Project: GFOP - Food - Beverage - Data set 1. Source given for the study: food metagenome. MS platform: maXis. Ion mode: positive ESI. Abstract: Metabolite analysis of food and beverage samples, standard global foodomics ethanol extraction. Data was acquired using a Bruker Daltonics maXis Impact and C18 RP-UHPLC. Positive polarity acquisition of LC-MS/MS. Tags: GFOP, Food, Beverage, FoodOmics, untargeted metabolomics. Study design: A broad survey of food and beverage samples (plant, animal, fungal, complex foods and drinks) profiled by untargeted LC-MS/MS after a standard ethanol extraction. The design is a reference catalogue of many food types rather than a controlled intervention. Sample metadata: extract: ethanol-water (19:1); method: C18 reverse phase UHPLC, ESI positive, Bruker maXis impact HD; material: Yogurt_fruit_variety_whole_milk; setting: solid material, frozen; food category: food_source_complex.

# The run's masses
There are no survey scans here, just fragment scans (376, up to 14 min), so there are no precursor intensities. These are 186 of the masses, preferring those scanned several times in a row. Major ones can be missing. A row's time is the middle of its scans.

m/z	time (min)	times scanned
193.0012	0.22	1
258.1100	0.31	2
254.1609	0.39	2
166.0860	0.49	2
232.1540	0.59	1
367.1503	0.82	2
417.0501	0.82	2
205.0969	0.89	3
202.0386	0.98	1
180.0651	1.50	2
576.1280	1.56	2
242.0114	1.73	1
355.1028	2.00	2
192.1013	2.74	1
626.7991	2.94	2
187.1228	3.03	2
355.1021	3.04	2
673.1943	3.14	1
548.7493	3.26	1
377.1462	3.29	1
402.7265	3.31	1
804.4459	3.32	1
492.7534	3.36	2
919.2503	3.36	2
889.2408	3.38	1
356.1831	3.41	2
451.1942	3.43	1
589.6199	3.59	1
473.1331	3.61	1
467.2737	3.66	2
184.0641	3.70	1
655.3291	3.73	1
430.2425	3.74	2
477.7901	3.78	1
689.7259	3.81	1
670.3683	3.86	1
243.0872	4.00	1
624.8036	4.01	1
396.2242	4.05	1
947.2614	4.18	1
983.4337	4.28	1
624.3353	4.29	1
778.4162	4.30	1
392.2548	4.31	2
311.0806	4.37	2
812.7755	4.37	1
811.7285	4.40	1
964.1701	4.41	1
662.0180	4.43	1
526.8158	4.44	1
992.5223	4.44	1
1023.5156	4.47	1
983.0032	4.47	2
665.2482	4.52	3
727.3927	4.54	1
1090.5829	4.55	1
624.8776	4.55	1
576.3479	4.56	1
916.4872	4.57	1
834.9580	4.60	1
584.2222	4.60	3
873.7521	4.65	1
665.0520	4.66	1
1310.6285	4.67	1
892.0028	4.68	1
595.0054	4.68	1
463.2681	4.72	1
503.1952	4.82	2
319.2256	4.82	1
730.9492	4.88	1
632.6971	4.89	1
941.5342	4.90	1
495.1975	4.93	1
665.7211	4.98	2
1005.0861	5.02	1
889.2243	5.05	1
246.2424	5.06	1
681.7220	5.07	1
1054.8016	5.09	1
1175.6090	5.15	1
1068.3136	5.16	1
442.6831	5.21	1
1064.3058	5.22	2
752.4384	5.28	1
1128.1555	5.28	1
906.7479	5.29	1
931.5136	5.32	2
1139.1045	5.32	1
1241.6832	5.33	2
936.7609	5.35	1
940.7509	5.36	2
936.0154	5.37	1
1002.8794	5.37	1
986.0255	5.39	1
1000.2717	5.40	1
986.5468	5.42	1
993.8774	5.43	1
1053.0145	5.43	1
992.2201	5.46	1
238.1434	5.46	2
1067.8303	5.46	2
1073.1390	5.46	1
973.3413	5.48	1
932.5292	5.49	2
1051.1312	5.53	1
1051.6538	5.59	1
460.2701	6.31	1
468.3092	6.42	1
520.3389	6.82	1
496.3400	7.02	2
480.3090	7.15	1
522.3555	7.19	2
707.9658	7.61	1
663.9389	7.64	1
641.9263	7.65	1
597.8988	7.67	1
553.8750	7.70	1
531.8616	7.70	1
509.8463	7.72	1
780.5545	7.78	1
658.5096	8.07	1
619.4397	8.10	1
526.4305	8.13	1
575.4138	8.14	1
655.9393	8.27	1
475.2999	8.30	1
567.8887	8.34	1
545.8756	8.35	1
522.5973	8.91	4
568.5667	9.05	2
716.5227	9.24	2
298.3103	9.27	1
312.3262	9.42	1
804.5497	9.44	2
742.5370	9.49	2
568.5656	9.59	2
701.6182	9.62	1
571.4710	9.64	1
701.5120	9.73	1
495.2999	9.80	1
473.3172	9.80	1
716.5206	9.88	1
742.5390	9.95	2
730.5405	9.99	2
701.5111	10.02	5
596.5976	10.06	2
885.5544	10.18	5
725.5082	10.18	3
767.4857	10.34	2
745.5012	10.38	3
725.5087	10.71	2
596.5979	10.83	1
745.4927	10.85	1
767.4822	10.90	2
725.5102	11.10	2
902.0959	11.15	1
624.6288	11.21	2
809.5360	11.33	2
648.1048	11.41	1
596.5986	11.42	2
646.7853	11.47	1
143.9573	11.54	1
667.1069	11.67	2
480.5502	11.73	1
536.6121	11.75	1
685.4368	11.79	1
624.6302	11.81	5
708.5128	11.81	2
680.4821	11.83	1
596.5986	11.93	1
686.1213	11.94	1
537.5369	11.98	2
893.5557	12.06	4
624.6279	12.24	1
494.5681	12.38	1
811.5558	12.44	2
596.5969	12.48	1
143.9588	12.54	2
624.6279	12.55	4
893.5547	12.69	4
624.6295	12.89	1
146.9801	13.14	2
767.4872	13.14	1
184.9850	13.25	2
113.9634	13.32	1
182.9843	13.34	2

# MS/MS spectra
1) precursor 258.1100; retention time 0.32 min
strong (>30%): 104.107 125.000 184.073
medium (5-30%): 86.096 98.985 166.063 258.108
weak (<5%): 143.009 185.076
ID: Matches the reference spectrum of Glycero-3-phosphocholine. Formula C8H20NO6P, ion [M+H]+, structure C(O)C(O)COP(=O)([O-])OCC[N+](C)(C)C. A positional isomer or stereoisomer could give the same spectrum.
Assigned peaks:
- m/z 258.108 precursor
- m/z 184.073 C5H15NO4P+ phosphocholine head group
- m/z 166.063 C5H13NO3P+ (*P(=O)([O-])OCC[N+](C)(C)C)
- m/z 125.000 C2H6O4P+
- m/z 104.107 C5H14NO+ choline
- m/z 98.985 H4O4P+
- m/z 86.096 C5H12N+

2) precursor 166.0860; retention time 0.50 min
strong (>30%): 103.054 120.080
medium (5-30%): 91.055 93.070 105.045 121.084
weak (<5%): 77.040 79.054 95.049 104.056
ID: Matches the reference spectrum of Phenylalanine. Formula C9H11NO2, ion [M+H]+, structure NC(Cc1ccccc1)C(=O)O.
Assigned peaks:
- m/z 120.080 C8H10N+ phenylalanine immonium
- m/z 103.054 C8H7+
- m/z 95.049 C6H7O+
- m/z 93.070 C7H9+ (*Cc1ccccc1)
- m/z 91.055 C7H7+ benzyl/tropylium
- m/z 79.054 C6H7+ (*c1ccccc1)

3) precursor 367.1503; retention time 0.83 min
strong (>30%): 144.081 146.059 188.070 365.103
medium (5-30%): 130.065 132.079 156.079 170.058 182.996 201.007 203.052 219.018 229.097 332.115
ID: [M+H]+ of C17H22N2O7; best candidate, uncertain: 1-beta-D-Glucopyranosyl-L-tryptophan, NC(Cc1cn(C2OC(CO)C(O)C(O)C2O)c2ccccc12)C(=O)O. Confidence 0.68. Likely class: Nucleoside and nucleotide analogues.
Ranked candidates for C17H22N2O7 [M+H]+:
- 1-beta-D-Glucopyranosyl-L-tryptophan, NC(Cc1cn(C2OC(CO)C(O)C(O)C2O)c2ccccc12)C(=O)O: 0.68
- Tryptophan 2-C-mannoside, NC(Cc1c(C2OC(CO)C(O)C(O)C2O)[nH]c2ccccc12)C(=O)O: 0.09
- none of these: 0.23
Assigned peaks:
- m/z 229.097 C13H13N2O2+
- m/z 188.070 C11H10NO2+
- m/z 170.058 C8H10O4+•
- m/z 146.059 C9H8NO+
- m/z 144.081 C10H10N+
- m/z 130.065 C9H8N+

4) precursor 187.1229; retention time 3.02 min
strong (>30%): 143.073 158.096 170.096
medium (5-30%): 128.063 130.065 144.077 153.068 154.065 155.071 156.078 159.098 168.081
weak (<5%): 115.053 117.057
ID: [M+H]+ of C12H14N2; best candidate, uncertain: Tetrahydroharman, CC1NCCc2c1[nH]c1ccccc21. Confidence 0.63.
Ranked candidates for C12H14N2 [M+H]+:
- Tetrahydroharman, CC1NCCc2c1[nH]c1ccccc21: 0.63
- 1-methyl-2,3,4,5-tetrahydro-1H-pyrido[4,3-b]indole, CC1NCCc2[nH]c3ccccc3c21: 0.06
- none of these: 0.31
Assigned peaks:
- m/z 170.096 C12H12N+
- m/z 158.096 C11H12N+
- m/z 143.073 C10H9N+•
- m/z 130.065 C9H8N+

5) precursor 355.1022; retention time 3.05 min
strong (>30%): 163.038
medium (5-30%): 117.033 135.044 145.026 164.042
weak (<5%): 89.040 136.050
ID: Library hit: Chlorogenic Acid; C16H18O9; [M+H]+; O=C(C=Cc1ccc(O)c(O)c1)OC1CC(O)(C(=O)O)CC(O)C1O. The isomer Cryptochlorogenic acid (O=C(C=Cc1ccc(O)c(O)c1)OC1C(O)CC(O)(C(=O)O)CC1O) fits about as well.
Assigned peaks:
- m/z 163.038 C9H7O3+
- m/z 135.044 C8H7O2+
- m/z 117.033 C8H5O+

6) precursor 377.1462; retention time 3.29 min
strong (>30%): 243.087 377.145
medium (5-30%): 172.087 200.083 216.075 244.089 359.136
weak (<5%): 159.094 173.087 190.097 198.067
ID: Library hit: Riboflavin; C17H20N4O6; [M+H]+; Cc1cc2nc3c(=O)[nH]c(=O)nc-3n(CC(O)C(O)C(O)CO)c2cc1C.
Assigned peaks:
- m/z 377.145 precursor
- m/z 359.136 C17H19N4O5+
- m/z 172.087 C10H10N3+

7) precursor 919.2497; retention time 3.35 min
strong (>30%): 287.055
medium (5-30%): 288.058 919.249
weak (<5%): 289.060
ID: Tentatively COc1cc(C=CC(=O)OCC2OC(Oc3cc4c(OC5OC(CO)C(O)C(O)C5O)cc(O)cc4[o+]c3-c3ccc(O)c(O)c3)C(OC3OCC(O)C(O)C3O)C(O)C2O)ccc1O or a related isomer (C42H47O23, [M]+). Confidence 0.52.
Ranked candidates for C42H47O23 [M]+:
- COc1cc(C=CC(=O)OCC2OC(Oc3cc4c(OC5OC(CO)C(O)C(O)C5O)cc(O)cc4[o+]c3-c3ccc(O)c(O)c3)C(OC3OCC(O)C(O)C3O)C(O)C2O)ccc1O: 0.14
- COc1cc(C=CC(=O)OCC2OC(OCC3OC(Oc4cc5c(O)cc(O)cc5[o+]c4-c4ccc(O)c(O)c4)C(OCC4OC(O)C(O)C4O)C(O)C3O)C(O)C(O)C2O)ccc1O: 0.08
- Cyanidin 3-xylosyl(feruloylglucosyl)galactoside, COc1cc(C=CC(=O)OCC2OC(OCC3OC(Oc4cc5c(O)cc(O)cc5[o+]c4-c4ccc(O)c(O)c4)C(OC4OCC(O)C(O)C4O)C(O)C3O)C(O)C(O)C2O)ccc1O: 0.07
- none of these: 0.71
Assigned peaks:
- m/z 919.249 precursor
- m/z 287.055 C15H11O6+

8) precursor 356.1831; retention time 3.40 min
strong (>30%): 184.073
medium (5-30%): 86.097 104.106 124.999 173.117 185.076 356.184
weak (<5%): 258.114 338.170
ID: Probably LPC 6:0, C14H30NO7P, as [M+H]+. Confidence 0.75.
Assigned peaks:
- m/z 356.184 precursor
- m/z 184.073 C5H15NO4P+
- m/z 173.117 C9H17O3+
- m/z 124.999 C2H6O4P+
- m/z 104.106 C5H14NO+
- m/z 86.097 C5H12N+

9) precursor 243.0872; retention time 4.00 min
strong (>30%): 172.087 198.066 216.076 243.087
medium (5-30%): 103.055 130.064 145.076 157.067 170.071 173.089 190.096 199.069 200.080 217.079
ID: Putatively lumichrome (C12H10N4O2, [M+H]+): Cc1cc2nc3[nH]c(=O)[nH]c(=O)c3nc2cc1C.
Assigned peaks:
- m/z 243.087 precursor
- m/z 216.076 C11H10N3O2+
- m/z 198.066 C11H8N3O+
- m/z 172.087 C10H10N3+
- m/z 170.071 C10H8N3+
- m/z 145.076 C9H9N2+
- m/z 130.064 C9H8N+

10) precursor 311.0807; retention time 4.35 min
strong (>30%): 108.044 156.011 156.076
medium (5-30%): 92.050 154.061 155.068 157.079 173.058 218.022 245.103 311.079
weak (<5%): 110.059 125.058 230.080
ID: [M+H]+ of C12H14N4O4S, probably Sulfadimethoxine, COc1cc(NS(=O)(=O)c2ccc(N)cc2)nc(OC)n1. Confidence 0.79.
Ranked candidates for C12H14N4O4S [M+H]+:
- Sulfadimethoxine, COc1cc(NS(=O)(=O)c2ccc(N)cc2)nc(OC)n1: 0.79
- sulphamoprine, COc1cc(OC)nc(NS(=O)(=O)c2ccc(N)cc2)n1: 0.09
- Sulfadoxine, COc1ncnc(NS(=O)(=O)c2ccc(N)cc2)c1OC: 0.05
- none of these: 0.07
Assigned peaks:
- m/z 311.079 precursor
- m/z 245.103 C12H13N4O2+
- m/z 218.022 C6H8N3O4S+ (*S(=O)(=O)Nc1cc(OC)nc(OC)n1)
- m/z 156.076 C6H10N3O2+ (*Nc1cc(OC)nc(OC)n1)
- m/z 156.011 C6H6NO2S+ (*S(=O)(=O)c1ccc(N)cc1)
- m/z 154.061 C6H8N3O2+ (*Nc1cc(OC)nc(OC)n1)
- m/z 108.044 C6H6NO+
- m/z 92.050 C6H6N+ (*c1ccc(N)cc1)

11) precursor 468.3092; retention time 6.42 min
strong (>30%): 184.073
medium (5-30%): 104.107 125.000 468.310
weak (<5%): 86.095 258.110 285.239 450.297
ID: lysophosphatidylcholine; LPC 14:0; C22H46NO7P; [M+H]+.
Assigned peaks:
- m/z 468.310 precursor
- m/z 184.073 C5H15NO4P+
- m/z 125.000 C2H6O4P+
- m/z 104.107 C5H14NO+
- m/z 86.095 C5H12N+

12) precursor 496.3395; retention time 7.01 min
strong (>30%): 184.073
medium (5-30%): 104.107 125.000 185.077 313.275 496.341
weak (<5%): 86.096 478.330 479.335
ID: [M+H]+ of LPC 16:0, C24H50NO7P (rule-based lipid annotation). Branching and the place of the chain on the backbone are not determined.
Assigned peaks:
- m/z 496.341 precursor
- m/z 478.330 C24H49NO6P+
- m/z 313.275 C19H37O3+
- m/z 184.073 C5H15NO4P+
- m/z 125.000 C2H6O4P+
- m/z 104.107 C5H14NO+
- m/z 86.096 C5H12N+

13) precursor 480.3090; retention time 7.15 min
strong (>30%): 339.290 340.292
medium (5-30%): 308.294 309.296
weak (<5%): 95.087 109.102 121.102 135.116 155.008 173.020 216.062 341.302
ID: Lipid: LPE 18:1 (C23H46NO7P, [M+H]+).
Assigned peaks:
- m/z 339.290 C21H39O3+
- m/z 308.294 C20H38NO+

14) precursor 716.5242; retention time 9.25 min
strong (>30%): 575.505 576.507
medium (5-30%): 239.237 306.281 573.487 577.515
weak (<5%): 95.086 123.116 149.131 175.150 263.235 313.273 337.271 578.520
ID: phosphatidylethanolamine; PE 34:2; C39H74NO8P; [M+H]+.
Assigned peaks:
- m/z 577.515 C37H69O4+
- m/z 575.505 C37H67O4+
- m/z 573.487 C37H65O4+
- m/z 337.271 C21H37O3+
- m/z 313.273 C19H37O3+
- m/z 263.235 C18H31O+
- m/z 239.237 C16H31O+
- m/z 123.116 C9H15+

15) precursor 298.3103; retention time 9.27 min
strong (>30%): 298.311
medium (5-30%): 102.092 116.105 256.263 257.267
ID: Tentatively N-ethylheptadecanamide, CCCCCCCCCCCCCCCCC(=O)NCC or a related isomer (C19H39NO, [M+H]+). Confidence 0.51. Likely class: Fatty Acyls.
Assigned peaks:
- m/z 298.311 precursor
- m/z 256.263 C16H34NO+
- m/z 102.092 C5H12NO+

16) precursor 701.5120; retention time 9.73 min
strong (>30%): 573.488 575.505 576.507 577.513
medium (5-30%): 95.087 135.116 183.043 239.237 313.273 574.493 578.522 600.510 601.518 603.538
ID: Tentatively CCCCCC=CCC=CCCCCCCCC(=O)OCC(COP(=O)(O)OCC)OC(=O)CCCCCCCCCCCCCCC or a related isomer (C39H73O8P, [M+H]+). Confidence 0.52.
Assigned peaks:
- m/z 601.518 C39H69O4+
- m/z 575.505 C37H67O4+
- m/z 573.488 C37H65O4+
- m/z 313.273 C19H37O3+
- m/z 239.237 C16H31O+
- m/z 183.043 C12H7O2+
- m/z 135.116 C10H15+

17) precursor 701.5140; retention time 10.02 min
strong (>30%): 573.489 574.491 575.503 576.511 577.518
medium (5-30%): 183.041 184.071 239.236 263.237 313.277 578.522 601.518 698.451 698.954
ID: Tentatively 1-palmitoyl-2-linoleoyl-glycero-3-phosphoethanol, CCCCCC=CCC=CCCCCCCCC(=O)OC(COC(=O)CCCCCCCCCCCCCCC)COP(=O)(O)OCC or a related isomer (C39H73O8P, [M+H]+). Confidence 0.52. Likely class: Glycerophospholipids.
Assigned peaks:
- m/z 601.518 C39H69O4+
- m/z 577.518 C37H69O4+
- m/z 576.511 C37H68O4+•
- m/z 575.503 C37H67O4+
- m/z 573.489 C37H65O4+
- m/z 263.237 C18H31O+
- m/z 239.236 C16H31O+
- m/z 183.041 C5H12O5P+

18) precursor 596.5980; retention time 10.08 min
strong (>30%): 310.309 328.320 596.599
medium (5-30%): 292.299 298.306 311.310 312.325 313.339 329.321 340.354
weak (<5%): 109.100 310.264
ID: A weak lead: Cer 38:0;O2, C38H77NO3, [M+H]+. Confidence 0.65.
Assigned peaks:
- m/z 596.599 precursor
- m/z 328.320 C20H42NO2+
- m/z 312.325 C20H42NO+
- m/z 310.309 C20H40NO+
- m/z 292.299 C20H38N+
- m/z 109.100 C8H13+

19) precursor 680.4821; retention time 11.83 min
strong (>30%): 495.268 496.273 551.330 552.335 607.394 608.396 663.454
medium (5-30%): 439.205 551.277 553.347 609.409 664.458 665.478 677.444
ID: [M+NH4]+ of C42H63O4P, probably Tris(2,4-di-tert-butylphenyl)phosphate, CC(C)(C)c1ccc(OP(=O)(Oc2ccc(C(C)(C)C)cc2C(C)(C)C)Oc2ccc(C(C)(C)C)cc2C(C)(C)C)c(C(C)(C)C)c1. Confidence 0.80.
Ranked candidates for C42H63O4P [M+NH4]+:
- Tris(2,4-di-tert-butylphenyl)phosphate, CC(C)(C)c1ccc(OP(=O)(Oc2ccc(C(C)(C)C)cc2C(C)(C)C)Oc2ccc(C(C)(C)C)cc2C(C)(C)C)c(C(C)(C)C)c1: 0.80
- none of these: 0.20
Assigned peaks:
- m/z 663.454 C42H64O4P+
- m/z 608.396 C38H57O4P+•
- m/z 551.330 C34H48O4P+
- m/z 495.268 C30H40O4P+

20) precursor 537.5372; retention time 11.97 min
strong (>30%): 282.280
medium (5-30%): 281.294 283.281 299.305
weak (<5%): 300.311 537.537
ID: Tentatively N-[2-(hexadecanoylamino)ethyl]hexadecanamide, CCCCCCCCCCCCCCCC(=O)NCCNC(=O)CCCCCCCCCCCCCCC or a related isomer (C34H68N2O2, [M+H]+). Confidence 0.68. Likely class: Fatty Acyls.
Assigned peaks:
- m/z 537.537 precursor
- m/z 299.305 C18H39N2O+
- m/z 282.280 C18H36NO+
- m/z 281.294 C18H37N2+

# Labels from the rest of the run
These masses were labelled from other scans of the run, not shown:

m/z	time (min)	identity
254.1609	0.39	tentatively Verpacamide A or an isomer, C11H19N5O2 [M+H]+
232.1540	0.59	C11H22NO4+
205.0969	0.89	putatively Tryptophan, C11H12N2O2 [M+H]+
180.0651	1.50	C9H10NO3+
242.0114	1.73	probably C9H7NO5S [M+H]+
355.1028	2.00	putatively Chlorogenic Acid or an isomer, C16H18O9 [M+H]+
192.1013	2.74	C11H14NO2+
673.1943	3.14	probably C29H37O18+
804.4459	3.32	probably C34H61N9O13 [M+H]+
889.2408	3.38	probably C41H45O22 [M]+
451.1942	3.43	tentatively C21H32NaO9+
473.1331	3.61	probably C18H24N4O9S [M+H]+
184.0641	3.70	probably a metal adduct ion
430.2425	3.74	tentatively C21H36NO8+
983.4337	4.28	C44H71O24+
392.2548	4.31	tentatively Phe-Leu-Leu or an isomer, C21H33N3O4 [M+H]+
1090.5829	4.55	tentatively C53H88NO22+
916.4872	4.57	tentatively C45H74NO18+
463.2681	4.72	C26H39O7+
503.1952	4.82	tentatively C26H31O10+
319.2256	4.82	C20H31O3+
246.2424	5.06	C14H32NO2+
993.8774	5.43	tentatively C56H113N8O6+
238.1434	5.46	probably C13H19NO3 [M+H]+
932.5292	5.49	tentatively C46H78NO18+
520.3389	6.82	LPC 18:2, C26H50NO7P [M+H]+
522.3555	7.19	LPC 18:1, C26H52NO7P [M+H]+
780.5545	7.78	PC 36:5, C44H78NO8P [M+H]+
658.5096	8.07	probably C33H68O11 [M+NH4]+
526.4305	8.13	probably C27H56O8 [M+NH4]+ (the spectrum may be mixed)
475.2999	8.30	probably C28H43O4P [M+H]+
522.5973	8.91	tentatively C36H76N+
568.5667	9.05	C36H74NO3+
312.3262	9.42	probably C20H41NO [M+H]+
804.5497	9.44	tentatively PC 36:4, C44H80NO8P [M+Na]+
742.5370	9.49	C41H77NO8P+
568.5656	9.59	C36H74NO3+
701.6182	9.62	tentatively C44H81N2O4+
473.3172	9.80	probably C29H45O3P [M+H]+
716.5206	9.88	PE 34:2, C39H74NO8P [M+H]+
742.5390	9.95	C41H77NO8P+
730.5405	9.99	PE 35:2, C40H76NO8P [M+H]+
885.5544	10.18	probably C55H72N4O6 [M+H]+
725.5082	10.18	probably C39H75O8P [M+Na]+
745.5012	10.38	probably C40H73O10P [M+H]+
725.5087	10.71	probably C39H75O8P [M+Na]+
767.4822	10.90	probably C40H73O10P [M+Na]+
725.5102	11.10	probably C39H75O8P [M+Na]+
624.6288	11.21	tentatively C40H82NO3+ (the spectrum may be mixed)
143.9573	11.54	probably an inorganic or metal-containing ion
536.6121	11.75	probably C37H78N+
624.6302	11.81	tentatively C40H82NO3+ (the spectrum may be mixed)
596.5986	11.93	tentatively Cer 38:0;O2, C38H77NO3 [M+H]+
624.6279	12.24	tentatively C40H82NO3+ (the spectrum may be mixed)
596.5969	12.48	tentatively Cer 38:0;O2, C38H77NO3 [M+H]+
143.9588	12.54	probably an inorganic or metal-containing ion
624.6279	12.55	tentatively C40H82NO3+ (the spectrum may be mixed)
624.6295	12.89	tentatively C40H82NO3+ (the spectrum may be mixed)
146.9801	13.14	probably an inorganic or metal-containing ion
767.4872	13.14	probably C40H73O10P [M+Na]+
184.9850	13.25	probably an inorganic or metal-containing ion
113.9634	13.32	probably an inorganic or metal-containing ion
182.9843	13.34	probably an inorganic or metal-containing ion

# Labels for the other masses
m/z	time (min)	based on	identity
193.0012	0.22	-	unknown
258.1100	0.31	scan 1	putatively Glycero-3-phosphocholine, C8H20NO6P [M+H]+
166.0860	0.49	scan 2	putatively Phenylalanine, C9H11NO2 [M+H]+
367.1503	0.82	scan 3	tentatively 1-beta-D-Glucopyranosyl-L-tryptophan, C17H22N2O7 [M+H]+
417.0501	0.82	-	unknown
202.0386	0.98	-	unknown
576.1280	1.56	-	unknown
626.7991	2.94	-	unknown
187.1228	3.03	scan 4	tentatively Tetrahydroharman, C12H14N2 [M+H]+
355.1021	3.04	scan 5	putatively Chlorogenic Acid or an isomer, C16H18O9 [M+H]+
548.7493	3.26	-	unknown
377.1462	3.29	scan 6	putatively Riboflavin, C17H20N4O6 [M+H]+
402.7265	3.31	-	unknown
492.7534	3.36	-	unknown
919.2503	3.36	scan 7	tentatively COc1cc(C=CC(=O)OCC2OC(Oc3cc4c(OC5OC(CO)C(O)C(O)C5O)cc(O)cc4[o+]c3-c3ccc(O)c(O)c3)C(OC3OCC(O)C(O)C3O)C(O)C2O)ccc1O or an isomer, C42H47O23 [M]+
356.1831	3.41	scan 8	likely LPC 6:0, C14H30NO7P [M+H]+
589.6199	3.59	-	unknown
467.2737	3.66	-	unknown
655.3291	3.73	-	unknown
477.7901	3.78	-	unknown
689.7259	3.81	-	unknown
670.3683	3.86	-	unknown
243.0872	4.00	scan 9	putatively lumichrome, C12H10N4O2 [M+H]+
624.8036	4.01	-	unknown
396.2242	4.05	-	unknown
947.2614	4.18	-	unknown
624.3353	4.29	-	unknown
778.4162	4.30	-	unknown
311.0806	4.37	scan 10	likely Sulfadimethoxine, C12H14N4O4S [M+H]+, often an added standard
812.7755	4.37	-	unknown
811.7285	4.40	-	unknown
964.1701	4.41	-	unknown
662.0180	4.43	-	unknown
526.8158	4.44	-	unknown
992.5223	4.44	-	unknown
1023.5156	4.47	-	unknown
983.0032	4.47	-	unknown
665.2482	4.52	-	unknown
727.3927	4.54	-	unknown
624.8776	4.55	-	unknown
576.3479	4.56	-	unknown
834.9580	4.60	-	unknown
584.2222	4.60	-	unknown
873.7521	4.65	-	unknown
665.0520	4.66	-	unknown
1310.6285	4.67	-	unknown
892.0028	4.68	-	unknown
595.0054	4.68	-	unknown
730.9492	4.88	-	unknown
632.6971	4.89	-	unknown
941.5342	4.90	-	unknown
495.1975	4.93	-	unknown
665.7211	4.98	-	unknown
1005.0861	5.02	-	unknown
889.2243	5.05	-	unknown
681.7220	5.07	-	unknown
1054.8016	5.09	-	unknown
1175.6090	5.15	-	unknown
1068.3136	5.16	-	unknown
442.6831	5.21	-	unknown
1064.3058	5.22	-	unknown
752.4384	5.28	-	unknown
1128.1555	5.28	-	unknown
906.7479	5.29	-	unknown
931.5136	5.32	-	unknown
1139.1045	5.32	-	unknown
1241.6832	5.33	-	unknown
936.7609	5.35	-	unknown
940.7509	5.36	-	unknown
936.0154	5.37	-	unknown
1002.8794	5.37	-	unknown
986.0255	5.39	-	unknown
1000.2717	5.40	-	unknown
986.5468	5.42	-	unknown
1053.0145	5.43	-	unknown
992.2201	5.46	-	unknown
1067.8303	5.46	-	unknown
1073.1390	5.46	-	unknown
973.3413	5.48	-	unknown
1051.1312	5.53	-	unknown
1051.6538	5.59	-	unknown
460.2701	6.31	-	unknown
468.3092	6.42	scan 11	LPC 14:0, C22H46NO7P [M+H]+
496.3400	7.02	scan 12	LPC 16:0, C24H50NO7P [M+H]+
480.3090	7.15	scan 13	LPE 18:1, C23H46NO7P [M+H]+
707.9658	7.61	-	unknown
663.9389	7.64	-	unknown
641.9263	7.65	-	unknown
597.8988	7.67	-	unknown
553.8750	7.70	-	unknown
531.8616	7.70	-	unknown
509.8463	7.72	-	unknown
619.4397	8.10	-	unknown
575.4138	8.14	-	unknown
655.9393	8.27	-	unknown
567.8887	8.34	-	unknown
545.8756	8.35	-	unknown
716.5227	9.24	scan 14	PE 34:2, C39H74NO8P [M+H]+
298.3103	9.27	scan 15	tentatively N-ethylheptadecanamide or an isomer, C19H39NO [M+H]+, usually a lab contaminant
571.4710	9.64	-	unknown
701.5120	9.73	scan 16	tentatively CCCCCC=CCC=CCCCCCCCC(=O)OCC(COP(=O)(O)OCC)OC(=O)CCCCCCCCCCCCCCC or an isomer, C39H73O8P [M+H]+
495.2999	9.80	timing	probably [M+Na]+ of the molecule that gives 473.3172 (C29H45O3P)
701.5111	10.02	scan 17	tentatively 1-palmitoyl-2-linoleoyl-glycero-3-phosphoethanol or an isomer, C39H73O8P [M+H]+
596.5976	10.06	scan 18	tentatively Cer 38:0;O2, C38H77NO3 [M+H]+
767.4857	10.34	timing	probably [M+Na]+ of the molecule that gives 745.5012 (C40H73O10P)
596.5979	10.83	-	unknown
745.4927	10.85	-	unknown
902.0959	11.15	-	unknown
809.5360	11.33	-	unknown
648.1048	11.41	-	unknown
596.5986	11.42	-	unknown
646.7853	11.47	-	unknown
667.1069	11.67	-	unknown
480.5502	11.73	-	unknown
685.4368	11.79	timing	probably [M+Na]+ of the molecule that gives 680.4821 (likely Tris(2,4-di-tert-butylphenyl)phosphate), usually a lab contaminant
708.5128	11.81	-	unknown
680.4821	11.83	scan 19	likely Tris(2,4-di-tert-butylphenyl)phosphate, C42H63O4P [M+NH4]+, usually a lab contaminant
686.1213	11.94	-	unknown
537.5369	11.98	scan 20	tentatively N-[2-(hexadecanoylamino)ethyl]hexadecanamide or an isomer, C34H68N2O2 [M+H]+, usually a lab contaminant
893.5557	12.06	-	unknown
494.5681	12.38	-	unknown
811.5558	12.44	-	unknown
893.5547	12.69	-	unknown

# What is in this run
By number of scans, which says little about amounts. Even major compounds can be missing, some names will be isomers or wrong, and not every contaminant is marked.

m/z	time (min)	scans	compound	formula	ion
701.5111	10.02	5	tentatively 1-palmitoyl-2-linoleoyl-glycero-3-phosphoethanol or an isomer	C39H73O8P	[M+H]+
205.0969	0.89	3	putatively Tryptophan	C11H12N2O2	[M+H]+
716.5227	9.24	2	PE 34:2	C39H74NO8P	[M+H]+
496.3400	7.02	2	LPC 16:0	C24H50NO7P	[M+H]+
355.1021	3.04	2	putatively Chlorogenic Acid or an isomer	C16H18O9	[M+H]+
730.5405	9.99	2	PE 35:2	C40H76NO8P	[M+H]+
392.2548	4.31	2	tentatively Phe-Leu-Leu or an isomer	C21H33N3O4	[M+H]+
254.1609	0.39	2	tentatively Verpacamide A or an isomer	C11H19N5O2	[M+H]+
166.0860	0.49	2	putatively Phenylalanine	C9H11NO2	[M+H]+
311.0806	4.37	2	likely Sulfadimethoxine, often an added standard	C12H14N4O4S	[M+H]+
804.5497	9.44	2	tentatively PC 36:4	C44H80NO8P	[M+Na]+
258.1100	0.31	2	putatively Glycero-3-phosphocholine	C8H20NO6P	[M+H]+
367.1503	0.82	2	tentatively 1-beta-D-Glucopyranosyl-L-tryptophan	C17H22N2O7	[M+H]+
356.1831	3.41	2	likely LPC 6:0	C14H30NO7P	[M+H]+
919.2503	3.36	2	tentatively COc1cc(C=CC(=O)OCC2OC(Oc3cc4c(OC5OC(CO)C(O)C(O)C5O)cc(O)cc4[o+]c3-c3ccc(O)c(O)c3)C(OC3OCC(O)C(O)C3O)C(O)C2O)ccc1O or an isomer	C42H47O23	[M]+
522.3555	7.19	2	LPC 18:1	C26H52NO7P	[M+H]+
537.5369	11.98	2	tentatively N-[2-(hexadecanoylamino)ethyl]hexadecanamide or an isomer, usually a lab contaminant	C34H68N2O2	[M+H]+
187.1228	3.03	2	tentatively Tetrahydroharman	C12H14N2	[M+H]+
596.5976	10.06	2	tentatively Cer 38:0;O2	C38H77NO3	[M+H]+
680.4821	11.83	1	likely Tris(2,4-di-tert-butylphenyl)phosphate, usually a lab contaminant	C42H63O4P	[M+NH4]+
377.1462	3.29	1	putatively Riboflavin	C17H20N4O6	[M+H]+
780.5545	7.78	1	PC 36:5	C44H78NO8P	[M+H]+
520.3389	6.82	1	LPC 18:2	C26H50NO7P	[M+H]+
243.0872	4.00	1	putatively lumichrome	C12H10N4O2	[M+H]+
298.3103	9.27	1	tentatively N-ethylheptadecanamide or an isomer, usually a lab contaminant	C19H39NO	[M+H]+
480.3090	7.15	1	LPE 18:1	C23H46NO7P	[M+H]+
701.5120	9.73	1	tentatively CCCCCC=CCC=CCCCCCCCC(=O)OCC(COP(=O)(O)OCC)OC(=O)CCCCCCCCCCCCCCC or an isomer	C39H73O8P	[M+H]+
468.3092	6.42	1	LPC 14:0	C22H46NO7P	[M+H]+